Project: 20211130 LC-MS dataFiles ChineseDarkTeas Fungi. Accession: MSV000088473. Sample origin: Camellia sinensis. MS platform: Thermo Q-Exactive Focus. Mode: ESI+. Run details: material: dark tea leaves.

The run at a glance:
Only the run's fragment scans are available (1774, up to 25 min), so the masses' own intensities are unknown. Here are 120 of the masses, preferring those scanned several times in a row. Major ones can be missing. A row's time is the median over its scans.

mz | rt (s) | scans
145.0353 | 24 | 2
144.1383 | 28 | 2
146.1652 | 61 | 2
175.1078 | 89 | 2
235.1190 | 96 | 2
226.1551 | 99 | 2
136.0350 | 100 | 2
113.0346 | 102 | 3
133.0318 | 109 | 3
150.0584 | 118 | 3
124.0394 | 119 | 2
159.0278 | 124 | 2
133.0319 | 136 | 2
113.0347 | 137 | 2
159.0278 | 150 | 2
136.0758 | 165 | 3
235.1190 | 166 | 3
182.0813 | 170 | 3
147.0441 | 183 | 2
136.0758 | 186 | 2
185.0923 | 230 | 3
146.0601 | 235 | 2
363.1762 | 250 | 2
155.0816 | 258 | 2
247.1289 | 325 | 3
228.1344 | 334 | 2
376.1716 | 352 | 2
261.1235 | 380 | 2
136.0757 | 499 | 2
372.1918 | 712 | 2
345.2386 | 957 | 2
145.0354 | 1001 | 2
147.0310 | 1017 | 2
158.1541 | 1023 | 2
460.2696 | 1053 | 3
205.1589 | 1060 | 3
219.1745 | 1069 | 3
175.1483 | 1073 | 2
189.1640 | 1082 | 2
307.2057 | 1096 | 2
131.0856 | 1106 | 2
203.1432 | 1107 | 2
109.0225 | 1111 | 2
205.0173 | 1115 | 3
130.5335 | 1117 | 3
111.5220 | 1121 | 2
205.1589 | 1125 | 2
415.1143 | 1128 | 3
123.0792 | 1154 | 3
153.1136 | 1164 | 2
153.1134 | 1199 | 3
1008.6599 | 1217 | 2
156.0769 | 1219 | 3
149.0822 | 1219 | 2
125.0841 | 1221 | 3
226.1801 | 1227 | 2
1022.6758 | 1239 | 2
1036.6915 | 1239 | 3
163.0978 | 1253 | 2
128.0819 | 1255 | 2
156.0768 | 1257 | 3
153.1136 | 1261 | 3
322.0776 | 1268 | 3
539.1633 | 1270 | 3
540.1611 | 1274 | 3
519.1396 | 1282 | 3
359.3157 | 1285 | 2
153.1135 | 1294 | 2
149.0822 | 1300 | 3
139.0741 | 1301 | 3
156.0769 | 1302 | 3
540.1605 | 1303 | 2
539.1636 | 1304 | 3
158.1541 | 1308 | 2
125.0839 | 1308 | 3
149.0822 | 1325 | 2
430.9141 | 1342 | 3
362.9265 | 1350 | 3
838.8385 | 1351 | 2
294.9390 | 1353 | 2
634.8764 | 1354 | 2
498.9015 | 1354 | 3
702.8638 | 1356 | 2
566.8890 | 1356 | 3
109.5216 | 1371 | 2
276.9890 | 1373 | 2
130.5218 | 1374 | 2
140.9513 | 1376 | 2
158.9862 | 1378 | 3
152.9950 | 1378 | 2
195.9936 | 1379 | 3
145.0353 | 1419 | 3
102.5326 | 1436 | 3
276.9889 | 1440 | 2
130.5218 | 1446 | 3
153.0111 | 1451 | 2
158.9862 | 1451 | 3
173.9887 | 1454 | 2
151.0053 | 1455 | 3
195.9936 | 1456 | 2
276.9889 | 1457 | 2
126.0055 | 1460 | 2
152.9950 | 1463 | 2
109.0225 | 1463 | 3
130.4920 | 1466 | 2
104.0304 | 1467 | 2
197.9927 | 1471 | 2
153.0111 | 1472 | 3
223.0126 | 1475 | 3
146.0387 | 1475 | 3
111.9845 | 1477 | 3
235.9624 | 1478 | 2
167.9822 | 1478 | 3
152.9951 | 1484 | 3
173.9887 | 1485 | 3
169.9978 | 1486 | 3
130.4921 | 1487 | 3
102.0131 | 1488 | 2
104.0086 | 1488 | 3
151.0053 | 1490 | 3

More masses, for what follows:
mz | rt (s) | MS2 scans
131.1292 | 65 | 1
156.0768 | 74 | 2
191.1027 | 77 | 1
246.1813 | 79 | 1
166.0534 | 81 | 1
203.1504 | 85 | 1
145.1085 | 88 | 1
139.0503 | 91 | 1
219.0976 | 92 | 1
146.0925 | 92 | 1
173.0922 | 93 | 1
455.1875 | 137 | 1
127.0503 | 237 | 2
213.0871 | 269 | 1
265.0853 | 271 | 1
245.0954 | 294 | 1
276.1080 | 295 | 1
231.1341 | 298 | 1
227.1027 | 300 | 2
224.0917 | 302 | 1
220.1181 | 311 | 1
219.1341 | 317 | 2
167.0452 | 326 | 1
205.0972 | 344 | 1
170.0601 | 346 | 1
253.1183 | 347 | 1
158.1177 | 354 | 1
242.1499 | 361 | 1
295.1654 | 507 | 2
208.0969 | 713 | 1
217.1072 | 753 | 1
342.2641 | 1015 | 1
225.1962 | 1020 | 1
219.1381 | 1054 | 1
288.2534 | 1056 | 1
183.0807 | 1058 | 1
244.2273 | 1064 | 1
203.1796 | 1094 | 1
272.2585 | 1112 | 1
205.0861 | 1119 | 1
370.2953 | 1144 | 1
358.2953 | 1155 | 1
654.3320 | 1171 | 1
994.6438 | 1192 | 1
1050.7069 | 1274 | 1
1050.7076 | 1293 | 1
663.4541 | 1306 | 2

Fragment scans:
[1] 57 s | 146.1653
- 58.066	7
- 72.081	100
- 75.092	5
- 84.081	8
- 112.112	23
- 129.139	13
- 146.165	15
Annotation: Putatively spermidine (C7H19N3, [M+H]+): NCCCCNCCCN. Belongs to Organic nitrogen compounds > Organonitrogen compounds.
Peak formulas, by exact mass:
- m/z 58.066 C3H8N+ (loss of C4H12N2)
- m/z 72.081 C4H10N+ (loss of C3H10N2)
- m/z 75.092 C3H11N2+ (loss of C4H9N)
- m/z 129.139 C7H17N2+ (loss of NH3)
- m/z 146.165 C7H20N3+ precursor

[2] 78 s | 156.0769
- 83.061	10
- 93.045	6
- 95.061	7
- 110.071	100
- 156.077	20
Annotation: histidine, C6H9N3O2, [M+H]+, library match (level 2). SMILES NC(Cc1cnc[nH]1)C(=O)O.
Peak formulas, by exact mass:
- m/z 83.061 C4H7N2+ (loss of C2H3NO2)
- m/z 93.045 C5H5N2+ (loss of CH5NO2)
- m/z 95.061 C5H7N2+ (loss of CH3NO2)
- m/z 110.071 C5H8N3+ histidine immonium
- m/z 156.077 C6H10N3O2+ precursor

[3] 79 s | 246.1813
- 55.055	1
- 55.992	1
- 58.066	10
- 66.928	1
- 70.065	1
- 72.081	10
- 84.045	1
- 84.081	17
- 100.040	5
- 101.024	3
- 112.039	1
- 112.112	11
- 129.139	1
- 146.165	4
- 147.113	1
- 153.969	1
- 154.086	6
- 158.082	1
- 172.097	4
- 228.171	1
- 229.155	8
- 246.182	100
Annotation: [M+H]+ of C11H23N3O3, probably N8-succinylspermidine, NCCCNCCCCNC(=O)CCC(=O)O. Class: Carboxylic acids and derivatives.
Structure candidates for C11H23N3O3 [M+H]+, most likely first:
- N8-succinylspermidine, NCCCNCCCCNC(=O)CCC(=O)O 76%
- not listed 24%
Peak formulas, by exact mass:
- m/z 55.055 C4H7+ (loss of C7H17N3O3)
- m/z 58.066 C3H8N+ (loss of C8H16N2O3)
- m/z 70.065 C4H8N+ (loss of C7H16N2O3)
- m/z 72.081 C4H10N+ (loss of C7H14N2O3)
- m/z 84.045 C4H6NO+ (loss of C7H18N2O2)
- m/z 84.081 C5H10N+ (loss of C6H14N2O3)
- m/z 100.040 C4H6NO2+ (loss of C7H18N2O)
- m/z 101.024 C4H5O3+ (loss of C7H19N3)
- m/z 112.039 C5H6NO2+
- m/z 112.112 C7H14N+ (loss of C4H10N2O3)
- m/z 129.139 C7H17N2+ (loss of C4H7NO3)
- m/z 146.165 C7H20N3+ (loss of C4H4O3)
- m/z 147.113 C6H15N2O2+ (loss of C5H9NO)
- m/z 154.086 C8H12NO2+
- m/z 172.097 C8H14NO3+ (loss of C3H10N2)
- m/z 228.171 C11H22N3O2+ (loss of H2O)
- m/z 229.155 C11H21N2O3+ (loss of NH3)
- m/z 246.182 C11H24N3O3+ precursor

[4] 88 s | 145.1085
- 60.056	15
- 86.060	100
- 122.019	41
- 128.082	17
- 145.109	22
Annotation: Tentatively 4-guanidinobutanamide, NC(=O)CCCN=C(N)N (C5H12N4O, [M+H]+).
Structure candidates for C5H12N4O [M+H]+, most likely first:
- 4-guanidinobutanamide, NC(=O)CCCN=C(N)N 52%
- 4-(hydrazinylmethylideneamino)butanamide, NN=CNCCCC(N)=O 7%
- not listed 41%
Peak formulas, by exact mass:
- m/z 86.060 C4H8NO+ (loss of CH5N3)
- m/z 128.082 C5H10N3O+ (loss of NH3)
- m/z 145.109 C5H13N4O+ precursor

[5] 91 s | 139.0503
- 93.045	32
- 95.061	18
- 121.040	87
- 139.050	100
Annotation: C6H6N2O2, seen as [M+H]+. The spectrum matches Urocanic acid, O=C(O)C=Cc1cnc[nH]1 (MSI level 2). Belongs to Organoheterocyclic compounds / Azoles.
Peak formulas, by exact mass:
- m/z 93.045 C5H5N2+ (loss of CH2O2)
- m/z 95.061 C5H7N2+ (loss of CO2)
- m/z 121.040 C6H5N2O+ (loss of H2O)
- m/z 139.050 C6H7N2O2+ precursor

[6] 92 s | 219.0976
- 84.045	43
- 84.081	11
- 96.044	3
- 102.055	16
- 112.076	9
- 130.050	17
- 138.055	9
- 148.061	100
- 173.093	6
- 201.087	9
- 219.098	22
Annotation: [M+H]+ of C8H14N2O5; probably Alanine glutamate, CC(N)C(=O)NC(CCC(=O)O)C(=O)O or a near isomer. Class: Carboxylic acids and derivatives.
Peak formulas, by exact mass:
- m/z 84.045 C4H6NO+ (loss of C4H9NO4)
- m/z 84.081 C5H10N+ (loss of C3H5NO5)
- m/z 102.055 C4H8NO2+ (loss of C4H7NO3)
- m/z 112.076 C6H10NO+ (loss of C2H5NO4)
- m/z 130.050 C5H8NO3+ (loss of C3H7NO2)
- m/z 138.055 C7H8NO2+
- m/z 148.061 C5H10NO4+ (loss of C3H5NO)
- m/z 173.093 C7H13N2O3+ (loss of CH2O2)
- m/z 201.087 C8H13N2O4+ (loss of H2O)
- m/z 219.098 C8H15N2O5+ precursor

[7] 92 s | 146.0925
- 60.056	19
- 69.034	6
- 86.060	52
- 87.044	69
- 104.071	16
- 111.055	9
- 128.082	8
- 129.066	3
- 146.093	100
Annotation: [M+H]+ of 4-guanidinobutanoic acid (C5H11N3O2); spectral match. N=C(N)NCCCC(=O)O.
Peak formulas, by exact mass:
- m/z 69.034 C4H5O+ (loss of CH7N3O)
- m/z 86.060 C4H8NO+ (loss of CH4N2O)
- m/z 87.044 C4H7O2+ (loss of CH5N3)
- m/z 104.071 C4H10NO2+ (loss of CH2N2)
- m/z 111.055 C5H7N2O+ (loss of H2O + NH3)
- m/z 128.082 C5H10N3O+ (loss of H2O)
- m/z 129.066 C5H9N2O2+ (loss of NH3)
- m/z 146.093 C5H12N3O2+ precursor

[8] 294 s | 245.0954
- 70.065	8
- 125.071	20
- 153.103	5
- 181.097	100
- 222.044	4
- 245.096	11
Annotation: [M+H]+ of C10H16N2O3S; a weak lead is Cyclo(L-Pro-OMet), C[S+]([O-])CCC1NC(=O)C2CCCN2C1=O or something close to it.
Peak formulas, by exact mass:
- m/z 70.065 C4H8N+ (loss of C6H9NO3S)
- m/z 125.071 C6H9N2O+ (loss of C4H8O2S)
- m/z 153.103 C8H13N2O+ (loss of C2H4O2S)
- m/z 181.097 C9H13N2O2+ (loss of CH4OS)
- m/z 245.096 C10H17N2O3S+ precursor

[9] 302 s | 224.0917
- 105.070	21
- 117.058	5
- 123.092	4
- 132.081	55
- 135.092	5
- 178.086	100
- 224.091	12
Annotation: Tentatively 2-(carboxymethylamino)-3-phenylpropanoic acid, O=C(O)CNC(Cc1ccccc1)C(=O)O (C11H13NO4, [M+H]+). Class: Carboxylic acids and derivatives.
Structure candidates for C11H13NO4 [M+H]+, most likely first:
- 2-(carboxymethylamino)-3-phenylpropanoic acid, O=C(O)CNC(Cc1ccccc1)C(=O)O 52%
- not listed 48%
Peak formulas, by exact mass:
- m/z 105.070 C8H9+ (loss of C3H5NO4)
- m/z 132.081 C9H10N+ (loss of C2H4O4)
- m/z 178.086 C10H12NO2+ (loss of CH2O2)
- m/z 224.091 C11H14NO4+ precursor

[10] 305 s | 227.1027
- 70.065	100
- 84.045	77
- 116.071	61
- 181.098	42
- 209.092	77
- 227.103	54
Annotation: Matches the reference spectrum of PyroGlu-Pro. Formula C10H14N2O4, ion [M+H]+, structure O=C1CCC(C(=O)N2CCCC2C(=O)O)N1. (Organic acids and derivatives > Carboxylic acids and derivatives).
Peak formulas, by exact mass:
- m/z 70.065 C4H8N+ pyrrolinium (proline/pyrrolidine immonium)
- m/z 84.045 C4H6NO+ (loss of C6H9NO3)
- m/z 116.071 C5H10NO2+ (loss of C5H5NO2)
- m/z 181.098 C9H13N2O2+ (loss of CH2O2)
- m/z 209.092 C10H13N2O3+ (loss of H2O)
- m/z 227.103 C10H15N2O4+ precursor

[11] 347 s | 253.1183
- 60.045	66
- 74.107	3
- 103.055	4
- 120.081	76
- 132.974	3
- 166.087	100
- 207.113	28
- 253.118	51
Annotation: [M+H]+ of C12H16N2O4: Ser-phe, NC(CO)C(=O)NC(Cc1ccccc1)C(=O)O, or an isomer much like it. Class: Carboxylic acids and derivatives.
Peak formulas, by exact mass:
- m/z 60.045 C2H6NO+ (loss of C10H11NO3)
- m/z 120.081 C8H10N+ (loss of C4H7NO4)
- m/z 166.087 C9H12NO2+ (loss of C3H5NO2)
- m/z 207.113 C11H15N2O2+ (loss of CH2O2)
- m/z 253.118 C12H17N2O4+ precursor

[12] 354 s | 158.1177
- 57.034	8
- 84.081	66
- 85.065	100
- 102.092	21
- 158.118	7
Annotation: Tentatively N-(4-oxopentyl)propanamide, CCC(=O)NCCCC(C)=O (C8H15NO2, [M+H]+).
Structure candidates for C8H15NO2 [M+H]+, most likely first:
- N-(4-oxopentyl)propanamide, CCC(=O)NCCCC(C)=O 70%
- not listed 30%
Peak formulas, by exact mass:
- m/z 57.034 C3H5O+ (loss of C5H11NO)
- m/z 84.081 C5H10N+ (loss of C3H6O2)
- m/z 85.065 C5H9O+ (loss of C3H7NO)
- m/z 102.092 C5H12NO+ (loss of C3H4O)
- m/z 158.118 C8H16NO2+ precursor

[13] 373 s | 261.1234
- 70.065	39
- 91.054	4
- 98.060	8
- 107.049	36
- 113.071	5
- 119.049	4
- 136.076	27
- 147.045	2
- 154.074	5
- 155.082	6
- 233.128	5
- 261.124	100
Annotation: Level 2: cyclo(tyrosyl-prolyl) | C14H16N2O3 | [M+H]+ | O=C1C(Cc2ccc(O)cc2)N=C(O)C2CCCN12.
Peak formulas, by exact mass:
- m/z 70.065 C4H8N+ pyrrolinium (proline/pyrrolidine immonium)
- m/z 98.060 C5H8NO+ (loss of C9H9NO2)
- m/z 107.049 C7H7O+ hydroxybenzyl
- m/z 113.071 C5H9N2O+ (loss of C9H8O2)
- m/z 119.049 C8H7O+ (loss of C6H10N2O2)
- m/z 136.076 C8H10NO+ tyrosine immonium
- m/z 147.045 C9H7O2+ (loss of C5H10N2O)
- m/z 154.074 C7H10N2O2+•
- m/z 155.082 C7H11N2O2+ (loss of C7H6O)
- m/z 233.128 C13H17N2O2+ (loss of CO)
- m/z 261.124 C14H17N2O3+ precursor

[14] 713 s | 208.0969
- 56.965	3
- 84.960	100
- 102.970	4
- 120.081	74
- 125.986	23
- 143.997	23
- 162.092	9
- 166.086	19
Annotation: [M+H]+ of C11H13NO3: N-acetylphenylalanine, CC(=O)NC(Cc1ccccc1)C(=O)O. Some main peaks are unassigned, so the spectrum may be mixed.

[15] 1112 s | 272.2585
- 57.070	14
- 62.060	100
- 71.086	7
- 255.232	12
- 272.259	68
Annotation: Level 3: NAE 14:0 | C16H33NO2 | [M+H]+.
Peak formulas, by exact mass:
- m/z 57.070 C4H9+
- m/z 62.060 C2H8NO+
- m/z 71.086 C5H11+
- m/z 255.232 C16H31O2+ (loss of NH3)
- m/z 272.259 C16H34NO2+ precursor

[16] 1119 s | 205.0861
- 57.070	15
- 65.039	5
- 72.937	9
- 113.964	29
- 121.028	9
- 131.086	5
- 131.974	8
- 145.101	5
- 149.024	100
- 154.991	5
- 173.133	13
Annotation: [M+H-H2O]+ of C12H14O4, probably Monobutyl phthalate, CCCCOC(=O)c1ccccc1C(=O)O. Class: Benzene and substituted derivatives.
Structure candidates for C12H14O4 [M+H-H2O]+, most likely first:
- Monobutyl phthalate, CCCCOC(=O)c1ccccc1C(=O)O 72%
- not listed 28%
Peak formulas, by exact mass:
- m/z 57.070 C4H9+ (loss of C8H4O3)
- m/z 65.039 C5H5+ (loss of C7H8O3)
- m/z 121.028 C7H5O2+ (loss of C5H8O)
- m/z 131.086 C10H11+ (loss of C2H2O3)
- m/z 149.024 C8H5O3+ (loss of C4H8)

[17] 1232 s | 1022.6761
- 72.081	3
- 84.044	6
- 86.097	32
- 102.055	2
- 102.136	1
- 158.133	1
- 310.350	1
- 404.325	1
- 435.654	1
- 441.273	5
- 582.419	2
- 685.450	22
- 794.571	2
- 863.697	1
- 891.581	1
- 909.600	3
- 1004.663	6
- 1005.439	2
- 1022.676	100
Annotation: [M+H]+ of C52H91N7O13: Surfactin B, CC(C)CCCCCCCCC1CC(=O)NC(CCC(=O)O)C(=O)NC(CC(C)C)C(=O)NC(CC(C)C)C(=O)NC(C(C)C)C(=O)NC(CC(=O)O)C(=O)NC(CC(C)C)C(=O)NC(CC(C)C)C(=O)O1, or an isomer much like it. Class: Peptidomimetics.
Structure candidates for C52H91N7O13 [M+H]+, most likely first:
- Surfactin B, CC(C)CCCCCCCCC1CC(=O)NC(CCC(=O)O)C(=O)NC(CC(C)C)C(=O)NC(CC(C)C)C(=O)NC(C(C)C)C(=O)NC(CC(=O)O)C(=O)NC(CC(C)C)C(=O)NC(CC(C)C)C(=O)O1 9%
- CCC(C)C1NC(=O)C(CC(C)C)NC(=O)C(CC(=O)O)NC(=O)C(C(C)C)NC(=O)C(CC(C)C)NC(=O)C(CC(C)C)NC(=O)C(CCC(=O)O)NC(=O)CC(CCCCCCCCC(C)C)OC1=O 6%
- Surfactin, CCCCCCCCCCCC1CC(=O)NC(CCC(=O)O)C(=O)NC(CC(C)C)C(=O)NC(CC(C)C)C(=O)NC(C(C)C)C(=O)NC(CC(=O)O)C(=O)NC(CC(C)C)C(=O)NC(CC(C)C)C(=O)O1 4%
- not listed 81%
Peak formulas, by exact mass:
- m/z 72.081 C4H10N+
- m/z 84.044 C4H6NO+
- m/z 86.097 C5H12N+
- m/z 102.055 C4H8NO2+
- m/z 582.419 C25H56N7O8+
- m/z 891.581 C46H79N6O11+ (loss of C6H13NO2)
- m/z 1004.663 C52H90N7O12+ (loss of H2O)
- m/z 1022.676 C52H92N7O13+ precursor

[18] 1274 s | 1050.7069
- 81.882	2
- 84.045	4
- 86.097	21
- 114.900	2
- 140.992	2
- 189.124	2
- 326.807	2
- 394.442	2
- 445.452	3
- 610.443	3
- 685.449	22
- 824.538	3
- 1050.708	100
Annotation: [M+H]+ of C54H95N7O13; probably Surfactin D, CC(C)CCCCCCCCCCC1CC(=O)NC(CCC(=O)O)C(=O)NC(CC(C)C)C(=O)NC(CC(C)C)C(=O)NC(C(C)C)C(=O)NC(CC(=O)O)C(=O)NC(CC(C)C)C(=O)NC(CC(C)C)C(=O)O1 or a near isomer. Class: Peptidomimetics.
Peak formulas, by exact mass:
- m/z 84.045 C4H6NO+
- m/z 86.097 C5H12N+
- m/z 140.992 C4HN2O4+
- m/z 189.124 C8H17N2O3+
- m/z 394.442 C27H56N+
- m/z 445.452 C30H57N2+
- m/z 610.443 C33H60N3O7+
- m/z 1050.708 C54H96N7O13+ precursor

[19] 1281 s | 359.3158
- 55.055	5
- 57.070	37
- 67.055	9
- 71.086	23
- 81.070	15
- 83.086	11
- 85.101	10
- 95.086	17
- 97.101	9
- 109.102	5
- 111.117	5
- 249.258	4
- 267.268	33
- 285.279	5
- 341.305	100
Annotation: Level 3: C21H42O4 | [M+H]+ | MG 18:0 or isomer. (monoacylglycerol).
Peak formulas, by exact mass:
- m/z 55.055 C4H7+
- m/z 57.070 C4H9+
- m/z 67.055 C5H7+
- m/z 71.086 C5H11+
- m/z 81.070 C6H9+
- m/z 83.086 C6H11+
- m/z 85.101 C6H13+
- m/z 95.086 C7H11+
- m/z 97.101 C7H13+
- m/z 109.102 C8H13+
- m/z 111.117 C8H15+
- m/z 249.258 C18H33+
- m/z 267.268 C18H35O+ (loss of C3H8O3)
- m/z 285.279 C18H37O2+ (loss of C3H6O2)
- m/z 341.305 C21H41O3+ (loss of H2O)

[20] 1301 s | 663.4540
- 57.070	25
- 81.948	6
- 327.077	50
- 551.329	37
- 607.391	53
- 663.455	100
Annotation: [M+H]+ of C42H63O4P; a weak lead is Tris(2,4-di-tert-butylphenyl)phosphate, CC(C)(C)c1ccc(OP(=O)(Oc2ccc(C(C)(C)C)cc2C(C)(C)C)Oc2ccc(C(C)(C)C)cc2C(C)(C)C)c(C(C)(C)C)c1 or something close to it. Class: Organic phosphoric acids and derivatives.
Structure candidates for C42H63O4P [M+H]+, most likely first:
- Tris(2,4-di-tert-butylphenyl)phosphate, CC(C)(C)c1ccc(OP(=O)(Oc2ccc(C(C)(C)C)cc2C(C)(C)C)Oc2ccc(C(C)(C)C)cc2C(C)(C)C)c(C(C)(C)C)c1 35%
- tris[2-(2,4,4-trimethylpentan-2-yl)phenyl] phosphate, CC(C)(C)CC(C)(C)c1ccccc1OP(=O)(Oc1ccccc1C(C)(C)CC(C)(C)C)Oc1ccccc1C(C)(C)CC(C)(C)C 5%
- not listed 60%
Peak formulas, by exact mass:
- m/z 57.070 C4H9+
- m/z 551.329 C34H48O4P+ (loss of C8H16)
- m/z 607.391 C38H56O4P+ (loss of C4H8)
- m/z 663.455 C42H64O4P+ precursor

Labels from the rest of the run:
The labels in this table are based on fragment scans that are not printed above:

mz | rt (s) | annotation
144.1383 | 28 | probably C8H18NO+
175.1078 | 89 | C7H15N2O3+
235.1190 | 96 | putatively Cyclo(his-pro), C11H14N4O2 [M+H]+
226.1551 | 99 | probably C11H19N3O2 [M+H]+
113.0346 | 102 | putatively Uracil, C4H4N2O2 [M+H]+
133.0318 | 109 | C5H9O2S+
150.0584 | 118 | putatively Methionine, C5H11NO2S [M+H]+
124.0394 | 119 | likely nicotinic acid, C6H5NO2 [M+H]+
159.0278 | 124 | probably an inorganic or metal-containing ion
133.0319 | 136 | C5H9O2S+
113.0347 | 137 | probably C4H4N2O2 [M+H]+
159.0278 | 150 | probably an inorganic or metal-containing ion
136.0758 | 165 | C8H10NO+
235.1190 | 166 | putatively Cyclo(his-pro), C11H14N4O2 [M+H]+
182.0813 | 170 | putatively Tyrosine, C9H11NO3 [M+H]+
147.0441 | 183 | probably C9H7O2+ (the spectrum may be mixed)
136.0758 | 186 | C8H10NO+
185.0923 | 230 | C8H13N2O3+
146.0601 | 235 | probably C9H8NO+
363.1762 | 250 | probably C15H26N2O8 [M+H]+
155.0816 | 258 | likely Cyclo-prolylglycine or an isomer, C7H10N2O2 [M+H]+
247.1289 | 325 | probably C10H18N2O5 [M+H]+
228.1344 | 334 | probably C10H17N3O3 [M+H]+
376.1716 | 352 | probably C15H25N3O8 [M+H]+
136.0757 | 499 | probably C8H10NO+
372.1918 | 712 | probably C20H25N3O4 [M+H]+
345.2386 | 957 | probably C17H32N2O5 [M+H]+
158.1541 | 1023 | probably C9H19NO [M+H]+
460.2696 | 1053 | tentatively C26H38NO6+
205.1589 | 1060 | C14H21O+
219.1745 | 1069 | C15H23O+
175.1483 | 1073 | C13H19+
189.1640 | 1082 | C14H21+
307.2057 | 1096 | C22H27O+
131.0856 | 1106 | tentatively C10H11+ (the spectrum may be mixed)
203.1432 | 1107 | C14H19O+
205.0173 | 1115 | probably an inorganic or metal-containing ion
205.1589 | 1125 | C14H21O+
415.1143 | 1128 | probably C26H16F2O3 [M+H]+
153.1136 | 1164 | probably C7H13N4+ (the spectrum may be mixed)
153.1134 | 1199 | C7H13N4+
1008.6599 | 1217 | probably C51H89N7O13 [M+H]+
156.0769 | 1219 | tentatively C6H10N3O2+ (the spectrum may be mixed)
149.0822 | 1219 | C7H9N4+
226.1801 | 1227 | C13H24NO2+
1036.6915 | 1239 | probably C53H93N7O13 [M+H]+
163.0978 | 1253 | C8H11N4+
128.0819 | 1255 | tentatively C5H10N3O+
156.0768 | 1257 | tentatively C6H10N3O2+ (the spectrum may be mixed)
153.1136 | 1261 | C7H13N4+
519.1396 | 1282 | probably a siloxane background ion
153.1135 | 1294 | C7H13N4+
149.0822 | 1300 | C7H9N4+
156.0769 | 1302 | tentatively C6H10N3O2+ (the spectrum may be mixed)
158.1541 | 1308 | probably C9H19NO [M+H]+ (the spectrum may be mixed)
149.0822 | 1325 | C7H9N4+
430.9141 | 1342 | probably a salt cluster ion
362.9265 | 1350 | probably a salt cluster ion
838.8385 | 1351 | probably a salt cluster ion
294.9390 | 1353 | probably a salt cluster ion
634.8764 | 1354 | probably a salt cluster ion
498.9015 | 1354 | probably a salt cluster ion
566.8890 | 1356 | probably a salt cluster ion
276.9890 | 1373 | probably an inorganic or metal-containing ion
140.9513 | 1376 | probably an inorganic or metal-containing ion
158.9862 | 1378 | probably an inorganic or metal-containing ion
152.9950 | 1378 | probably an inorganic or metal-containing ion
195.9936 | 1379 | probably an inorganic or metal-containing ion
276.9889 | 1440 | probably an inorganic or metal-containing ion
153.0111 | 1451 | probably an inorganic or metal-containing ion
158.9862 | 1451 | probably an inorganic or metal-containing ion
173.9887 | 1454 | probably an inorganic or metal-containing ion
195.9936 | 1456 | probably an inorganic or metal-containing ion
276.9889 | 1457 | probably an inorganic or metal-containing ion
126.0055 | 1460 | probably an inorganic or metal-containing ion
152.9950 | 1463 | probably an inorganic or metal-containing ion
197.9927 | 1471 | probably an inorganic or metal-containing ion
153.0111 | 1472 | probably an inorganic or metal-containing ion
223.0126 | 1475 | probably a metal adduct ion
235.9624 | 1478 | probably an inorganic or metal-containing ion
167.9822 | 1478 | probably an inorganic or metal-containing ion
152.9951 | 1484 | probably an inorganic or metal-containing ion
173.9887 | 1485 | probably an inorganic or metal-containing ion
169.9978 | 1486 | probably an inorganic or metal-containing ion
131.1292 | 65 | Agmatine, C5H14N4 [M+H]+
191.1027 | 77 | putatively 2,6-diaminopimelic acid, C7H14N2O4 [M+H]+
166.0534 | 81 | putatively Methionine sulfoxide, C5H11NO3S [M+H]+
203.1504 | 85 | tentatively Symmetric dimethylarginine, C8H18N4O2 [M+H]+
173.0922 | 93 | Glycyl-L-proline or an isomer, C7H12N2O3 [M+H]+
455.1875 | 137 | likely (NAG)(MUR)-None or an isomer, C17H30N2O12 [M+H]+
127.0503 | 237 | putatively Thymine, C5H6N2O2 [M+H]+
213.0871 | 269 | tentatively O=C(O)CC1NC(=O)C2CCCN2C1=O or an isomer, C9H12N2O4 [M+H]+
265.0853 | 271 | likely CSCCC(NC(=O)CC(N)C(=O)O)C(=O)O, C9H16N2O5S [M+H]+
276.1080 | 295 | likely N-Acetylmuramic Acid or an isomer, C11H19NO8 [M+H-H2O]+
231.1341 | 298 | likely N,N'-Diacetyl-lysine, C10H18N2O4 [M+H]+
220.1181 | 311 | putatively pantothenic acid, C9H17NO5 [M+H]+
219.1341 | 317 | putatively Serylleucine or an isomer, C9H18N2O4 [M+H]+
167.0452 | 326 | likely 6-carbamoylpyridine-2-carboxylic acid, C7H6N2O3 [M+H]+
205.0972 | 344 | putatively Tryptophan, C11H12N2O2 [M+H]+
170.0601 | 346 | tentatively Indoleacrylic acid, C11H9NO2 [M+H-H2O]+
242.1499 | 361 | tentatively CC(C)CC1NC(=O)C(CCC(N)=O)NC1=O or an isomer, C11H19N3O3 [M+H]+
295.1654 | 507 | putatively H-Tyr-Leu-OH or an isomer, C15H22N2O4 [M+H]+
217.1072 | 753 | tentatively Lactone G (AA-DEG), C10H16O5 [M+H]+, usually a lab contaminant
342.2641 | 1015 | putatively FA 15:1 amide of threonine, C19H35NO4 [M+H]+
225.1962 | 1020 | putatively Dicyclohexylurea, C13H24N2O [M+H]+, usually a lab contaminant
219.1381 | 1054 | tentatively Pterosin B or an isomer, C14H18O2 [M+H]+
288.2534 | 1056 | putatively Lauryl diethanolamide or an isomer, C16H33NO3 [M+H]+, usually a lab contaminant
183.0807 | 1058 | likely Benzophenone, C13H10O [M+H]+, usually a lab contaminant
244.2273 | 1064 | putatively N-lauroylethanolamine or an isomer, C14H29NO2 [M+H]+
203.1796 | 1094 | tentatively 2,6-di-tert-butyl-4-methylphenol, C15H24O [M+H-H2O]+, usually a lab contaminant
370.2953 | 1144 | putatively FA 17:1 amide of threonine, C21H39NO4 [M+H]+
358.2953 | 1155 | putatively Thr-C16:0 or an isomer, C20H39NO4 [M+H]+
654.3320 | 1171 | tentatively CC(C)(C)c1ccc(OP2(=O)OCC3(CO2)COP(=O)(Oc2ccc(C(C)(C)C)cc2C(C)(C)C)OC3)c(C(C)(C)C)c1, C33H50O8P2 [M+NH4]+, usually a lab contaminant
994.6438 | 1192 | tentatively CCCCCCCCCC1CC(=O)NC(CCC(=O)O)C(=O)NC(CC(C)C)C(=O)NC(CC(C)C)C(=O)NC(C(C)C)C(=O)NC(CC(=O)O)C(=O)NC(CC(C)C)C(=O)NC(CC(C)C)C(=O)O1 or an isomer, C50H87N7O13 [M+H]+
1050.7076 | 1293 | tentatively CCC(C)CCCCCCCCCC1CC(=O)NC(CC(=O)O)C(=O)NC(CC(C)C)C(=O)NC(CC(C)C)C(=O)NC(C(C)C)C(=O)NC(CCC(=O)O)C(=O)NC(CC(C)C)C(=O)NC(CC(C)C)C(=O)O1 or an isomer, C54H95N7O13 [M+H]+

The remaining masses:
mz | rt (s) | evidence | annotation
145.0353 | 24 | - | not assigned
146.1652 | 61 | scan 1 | putatively spermidine, C7H19N3 [M+H]+
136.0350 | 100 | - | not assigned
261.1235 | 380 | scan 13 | putatively cyclo(tyrosyl-prolyl), C14H16N2O3 [M+H]+
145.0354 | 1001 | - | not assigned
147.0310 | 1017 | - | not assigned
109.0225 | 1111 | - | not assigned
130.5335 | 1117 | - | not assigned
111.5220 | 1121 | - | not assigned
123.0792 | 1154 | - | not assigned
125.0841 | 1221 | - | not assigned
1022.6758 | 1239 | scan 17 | Surfactin B or an isomer, C52H91N7O13 [M+H]+
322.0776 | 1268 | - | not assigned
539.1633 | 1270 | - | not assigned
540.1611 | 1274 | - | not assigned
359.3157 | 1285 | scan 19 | tentatively MG 18:0 or an isomer, C21H42O4 [M+H]+
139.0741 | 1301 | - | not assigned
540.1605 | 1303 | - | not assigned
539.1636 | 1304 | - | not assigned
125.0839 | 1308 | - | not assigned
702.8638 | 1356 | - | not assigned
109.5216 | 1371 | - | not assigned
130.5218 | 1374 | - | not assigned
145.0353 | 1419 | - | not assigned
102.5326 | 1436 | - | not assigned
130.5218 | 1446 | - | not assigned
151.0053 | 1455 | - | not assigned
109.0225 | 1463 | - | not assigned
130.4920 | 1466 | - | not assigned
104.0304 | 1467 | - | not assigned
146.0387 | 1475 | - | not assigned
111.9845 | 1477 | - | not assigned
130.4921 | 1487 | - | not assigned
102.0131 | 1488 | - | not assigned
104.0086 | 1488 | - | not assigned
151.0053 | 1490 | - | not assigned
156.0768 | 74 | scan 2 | putatively histidine, C6H9N3O2 [M+H]+
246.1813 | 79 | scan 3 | likely N8-succinylspermidine, C11H23N3O3 [M+H]+
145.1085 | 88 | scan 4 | tentatively 4-guanidinobutanamide, C5H12N4O [M+H]+
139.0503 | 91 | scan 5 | putatively Urocanic acid, C6H6N2O2 [M+H]+
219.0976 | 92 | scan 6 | likely Alanine glutamate or an isomer, C8H14N2O5 [M+H]+
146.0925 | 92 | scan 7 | putatively 4-guanidinobutanoic acid, C5H11N3O2 [M+H]+
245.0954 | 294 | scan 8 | tentatively Cyclo(L-Pro-OMet) or an isomer, C10H16N2O3S [M+H]+
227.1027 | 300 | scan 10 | putatively PyroGlu-Pro, C10H14N2O4 [M+H]+
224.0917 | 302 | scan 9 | tentatively 2-(carboxymethylamino)-3-phenylpropanoic acid, C11H13NO4 [M+H]+
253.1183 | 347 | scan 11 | Ser-phe or an isomer, C12H16N2O4 [M+H]+
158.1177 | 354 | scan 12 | tentatively N-(4-oxopentyl)propanamide, C8H15NO2 [M+H]+
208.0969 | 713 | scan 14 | likely N-acetylphenylalanine, C11H13NO3 [M+H]+ (the spectrum may be mixed)
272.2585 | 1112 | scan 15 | NAE 14:0, C16H33NO2 [M+H]+
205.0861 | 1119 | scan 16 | likely Monobutyl phthalate, C12H14O4 [M+H-H2O]+, usually a lab contaminant
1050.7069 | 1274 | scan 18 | likely Surfactin D or an isomer, C54H95N7O13 [M+H]+
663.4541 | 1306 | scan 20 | tentatively Tris(2,4-di-tert-butylphenyl)phosphate or an isomer, C42H63O4P [M+H]+, usually a lab contaminant

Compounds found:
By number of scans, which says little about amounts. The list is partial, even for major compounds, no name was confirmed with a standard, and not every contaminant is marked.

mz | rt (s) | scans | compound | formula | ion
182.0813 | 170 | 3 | putatively Tyrosine | C9H11NO3 | [M+H]+
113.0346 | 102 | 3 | putatively Uracil | C4H4N2O2 | [M+H]+
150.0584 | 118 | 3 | putatively Methionine | C5H11NO2S | [M+H]+
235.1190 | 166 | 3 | putatively Cyclo(his-pro) | C11H14N4O2 | [M+H]+
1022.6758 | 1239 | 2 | Surfactin B or an isomer | C52H91N7O13 | [M+H]+
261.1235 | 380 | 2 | putatively cyclo(tyrosyl-prolyl) | C14H16N2O3 | [M+H]+
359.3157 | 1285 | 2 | tentatively MG 18:0 or an isomer | C21H42O4 | [M+H]+
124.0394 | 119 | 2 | likely nicotinic acid | C6H5NO2 | [M+H]+
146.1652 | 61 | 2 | putatively spermidine | C7H19N3 | [M+H]+
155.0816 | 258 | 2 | likely Cyclo-prolylglycine or an isomer | C7H10N2O2 | [M+H]+
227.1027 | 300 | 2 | putatively PyroGlu-Pro | C10H14N2O4 | [M+H]+
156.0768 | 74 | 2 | putatively histidine | C6H9N3O2 | [M+H]+
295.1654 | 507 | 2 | putatively H-Tyr-Leu-OH or an isomer | C15H22N2O4 | [M+H]+
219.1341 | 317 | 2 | putatively Serylleucine or an isomer | C9H18N2O4 | [M+H]+
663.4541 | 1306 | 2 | tentatively Tris(2,4-di-tert-butylphenyl)phosphate or an isomer, usually a lab contaminant | C42H63O4P | [M+H]+
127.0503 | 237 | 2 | putatively Thymine | C5H6N2O2 | [M+H]+
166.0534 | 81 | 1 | putatively Methionine sulfoxide | C5H11NO3S | [M+H]+
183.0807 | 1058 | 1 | likely Benzophenone, usually a lab contaminant | C13H10O | [M+H]+
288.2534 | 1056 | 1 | putatively Lauryl diethanolamide or an isomer, usually a lab contaminant | C16H33NO3 | [M+H]+
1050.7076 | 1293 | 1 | tentatively CCC(C)CCCCCCCCCC1CC(=O)NC(CC(=O)O)C(=O)NC(CC(C)C)C(=O)NC(CC(C)C)C(=O)NC(C(C)C)C(=O)NC(CCC(=O)O)C(=O)NC(CC(C)C)C(=O)NC(CC(C)C)C(=O)O1 or an isomer | C54H95N7O13 | [M+H]+
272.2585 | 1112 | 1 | NAE 14:0 | C16H33NO2 | [M+H]+
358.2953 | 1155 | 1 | putatively Thr-C16:0 or an isomer | C20H39NO4 | [M+H]+
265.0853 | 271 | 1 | likely CSCCC(NC(=O)CC(N)C(=O)O)C(=O)O | C9H16N2O5S | [M+H]+
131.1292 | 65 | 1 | Agmatine | C5H14N4 | [M+H]+
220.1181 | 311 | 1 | putatively pantothenic acid | C9H17NO5 | [M+H]+
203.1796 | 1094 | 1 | tentatively 2,6-di-tert-butyl-4-methylphenol, usually a lab contaminant | C15H24O | [M+H-H2O]+
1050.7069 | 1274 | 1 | likely Surfactin D or an isomer | C54H95N7O13 | [M+H]+
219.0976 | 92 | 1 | likely Alanine glutamate or an isomer | C8H14N2O5 | [M+H]+
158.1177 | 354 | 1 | tentatively N-(4-oxopentyl)propanamide | C8H15NO2 | [M+H]+
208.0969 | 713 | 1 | likely N-acetylphenylalanine (the spectrum may be mixed) | C11H13NO3 | [M+H]+
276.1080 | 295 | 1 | likely N-Acetylmuramic Acid or an isomer | C11H19NO8 | [M+H-H2O]+
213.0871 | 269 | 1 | tentatively O=C(O)CC1NC(=O)C2CCCN2C1=O or an isomer | C9H12N2O4 | [M+H]+
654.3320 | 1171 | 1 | tentatively CC(C)(C)c1ccc(OP2(=O)OCC3(CO2)COP(=O)(Oc2ccc(C(C)(C)C)cc2C(C)(C)C)OC3)c(C(C)(C)C)c1, usually a lab contaminant | C33H50O8P2 | [M+NH4]+
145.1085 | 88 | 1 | tentatively 4-guanidinobutanamide | C5H12N4O | [M+H]+
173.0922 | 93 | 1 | Glycyl-L-proline or an isomer | C7H12N2O3 | [M+H]+
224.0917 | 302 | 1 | tentatively 2-(carboxymethylamino)-3-phenylpropanoic acid | C11H13NO4 | [M+H]+
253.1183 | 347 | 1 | Ser-phe or an isomer | C12H16N2O4 | [M+H]+
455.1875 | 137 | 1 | likely (NAG)(MUR)-None or an isomer | C17H30N2O12 | [M+H]+
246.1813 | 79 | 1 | likely N8-succinylspermidine | C11H23N3O3 | [M+H]+
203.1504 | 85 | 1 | tentatively Symmetric dimethylarginine | C8H18N4O2 | [M+H]+
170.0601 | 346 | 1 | tentatively Indoleacrylic acid | C11H9NO2 | [M+H-H2O]+
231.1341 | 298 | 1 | likely N,N'-Diacetyl-lysine | C10H18N2O4 | [M+H]+
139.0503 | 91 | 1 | putatively Urocanic acid | C6H6N2O2 | [M+H]+
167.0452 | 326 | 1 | likely 6-carbamoylpyridine-2-carboxylic acid | C7H6N2O3 | [M+H]+
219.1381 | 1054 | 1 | tentatively Pterosin B or an isomer | C14H18O2 | [M+H]+
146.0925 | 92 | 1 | putatively 4-guanidinobutanoic acid | C5H11N3O2 | [M+H]+
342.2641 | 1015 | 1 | putatively FA 15:1 amide of threonine | C19H35NO4 | [M+H]+
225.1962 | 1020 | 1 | putatively Dicyclohexylurea, usually a lab contaminant | C13H24N2O | [M+H]+
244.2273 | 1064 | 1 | putatively N-lauroylethanolamine or an isomer | C14H29NO2 | [M+H]+
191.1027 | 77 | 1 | putatively 2,6-diaminopimelic acid | C7H14N2O4 | [M+H]+
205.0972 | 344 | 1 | putatively Tryptophan | C11H12N2O2 | [M+H]+
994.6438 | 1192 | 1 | tentatively CCCCCCCCCC1CC(=O)NC(CCC(=O)O)C(=O)NC(CC(C)C)C(=O)NC(CC(C)C)C(=O)NC(C(C)C)C(=O)NC(CC(=O)O)C(=O)NC(CC(C)C)C(=O)NC(CC(C)C)C(=O)O1 or an isomer | C50H87N7O13 | [M+H]+
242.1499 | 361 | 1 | tentatively CC(C)CC1NC(=O)C(CCC(N)=O)NC1=O or an isomer | C11H19N3O3 | [M+H]+
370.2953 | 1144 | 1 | putatively FA 17:1 amide of threonine | C21H39NO4 | [M+H]+
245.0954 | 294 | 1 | tentatively Cyclo(L-Pro-OMet) or an isomer | C10H16N2O3S | [M+H]+
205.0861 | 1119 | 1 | likely Monobutyl phthalate, usually a lab contaminant | C12H14O4 | [M+H-H2O]+
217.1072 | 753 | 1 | tentatively Lactone G (AA-DEG), usually a lab contaminant | C10H16O5 | [M+H]+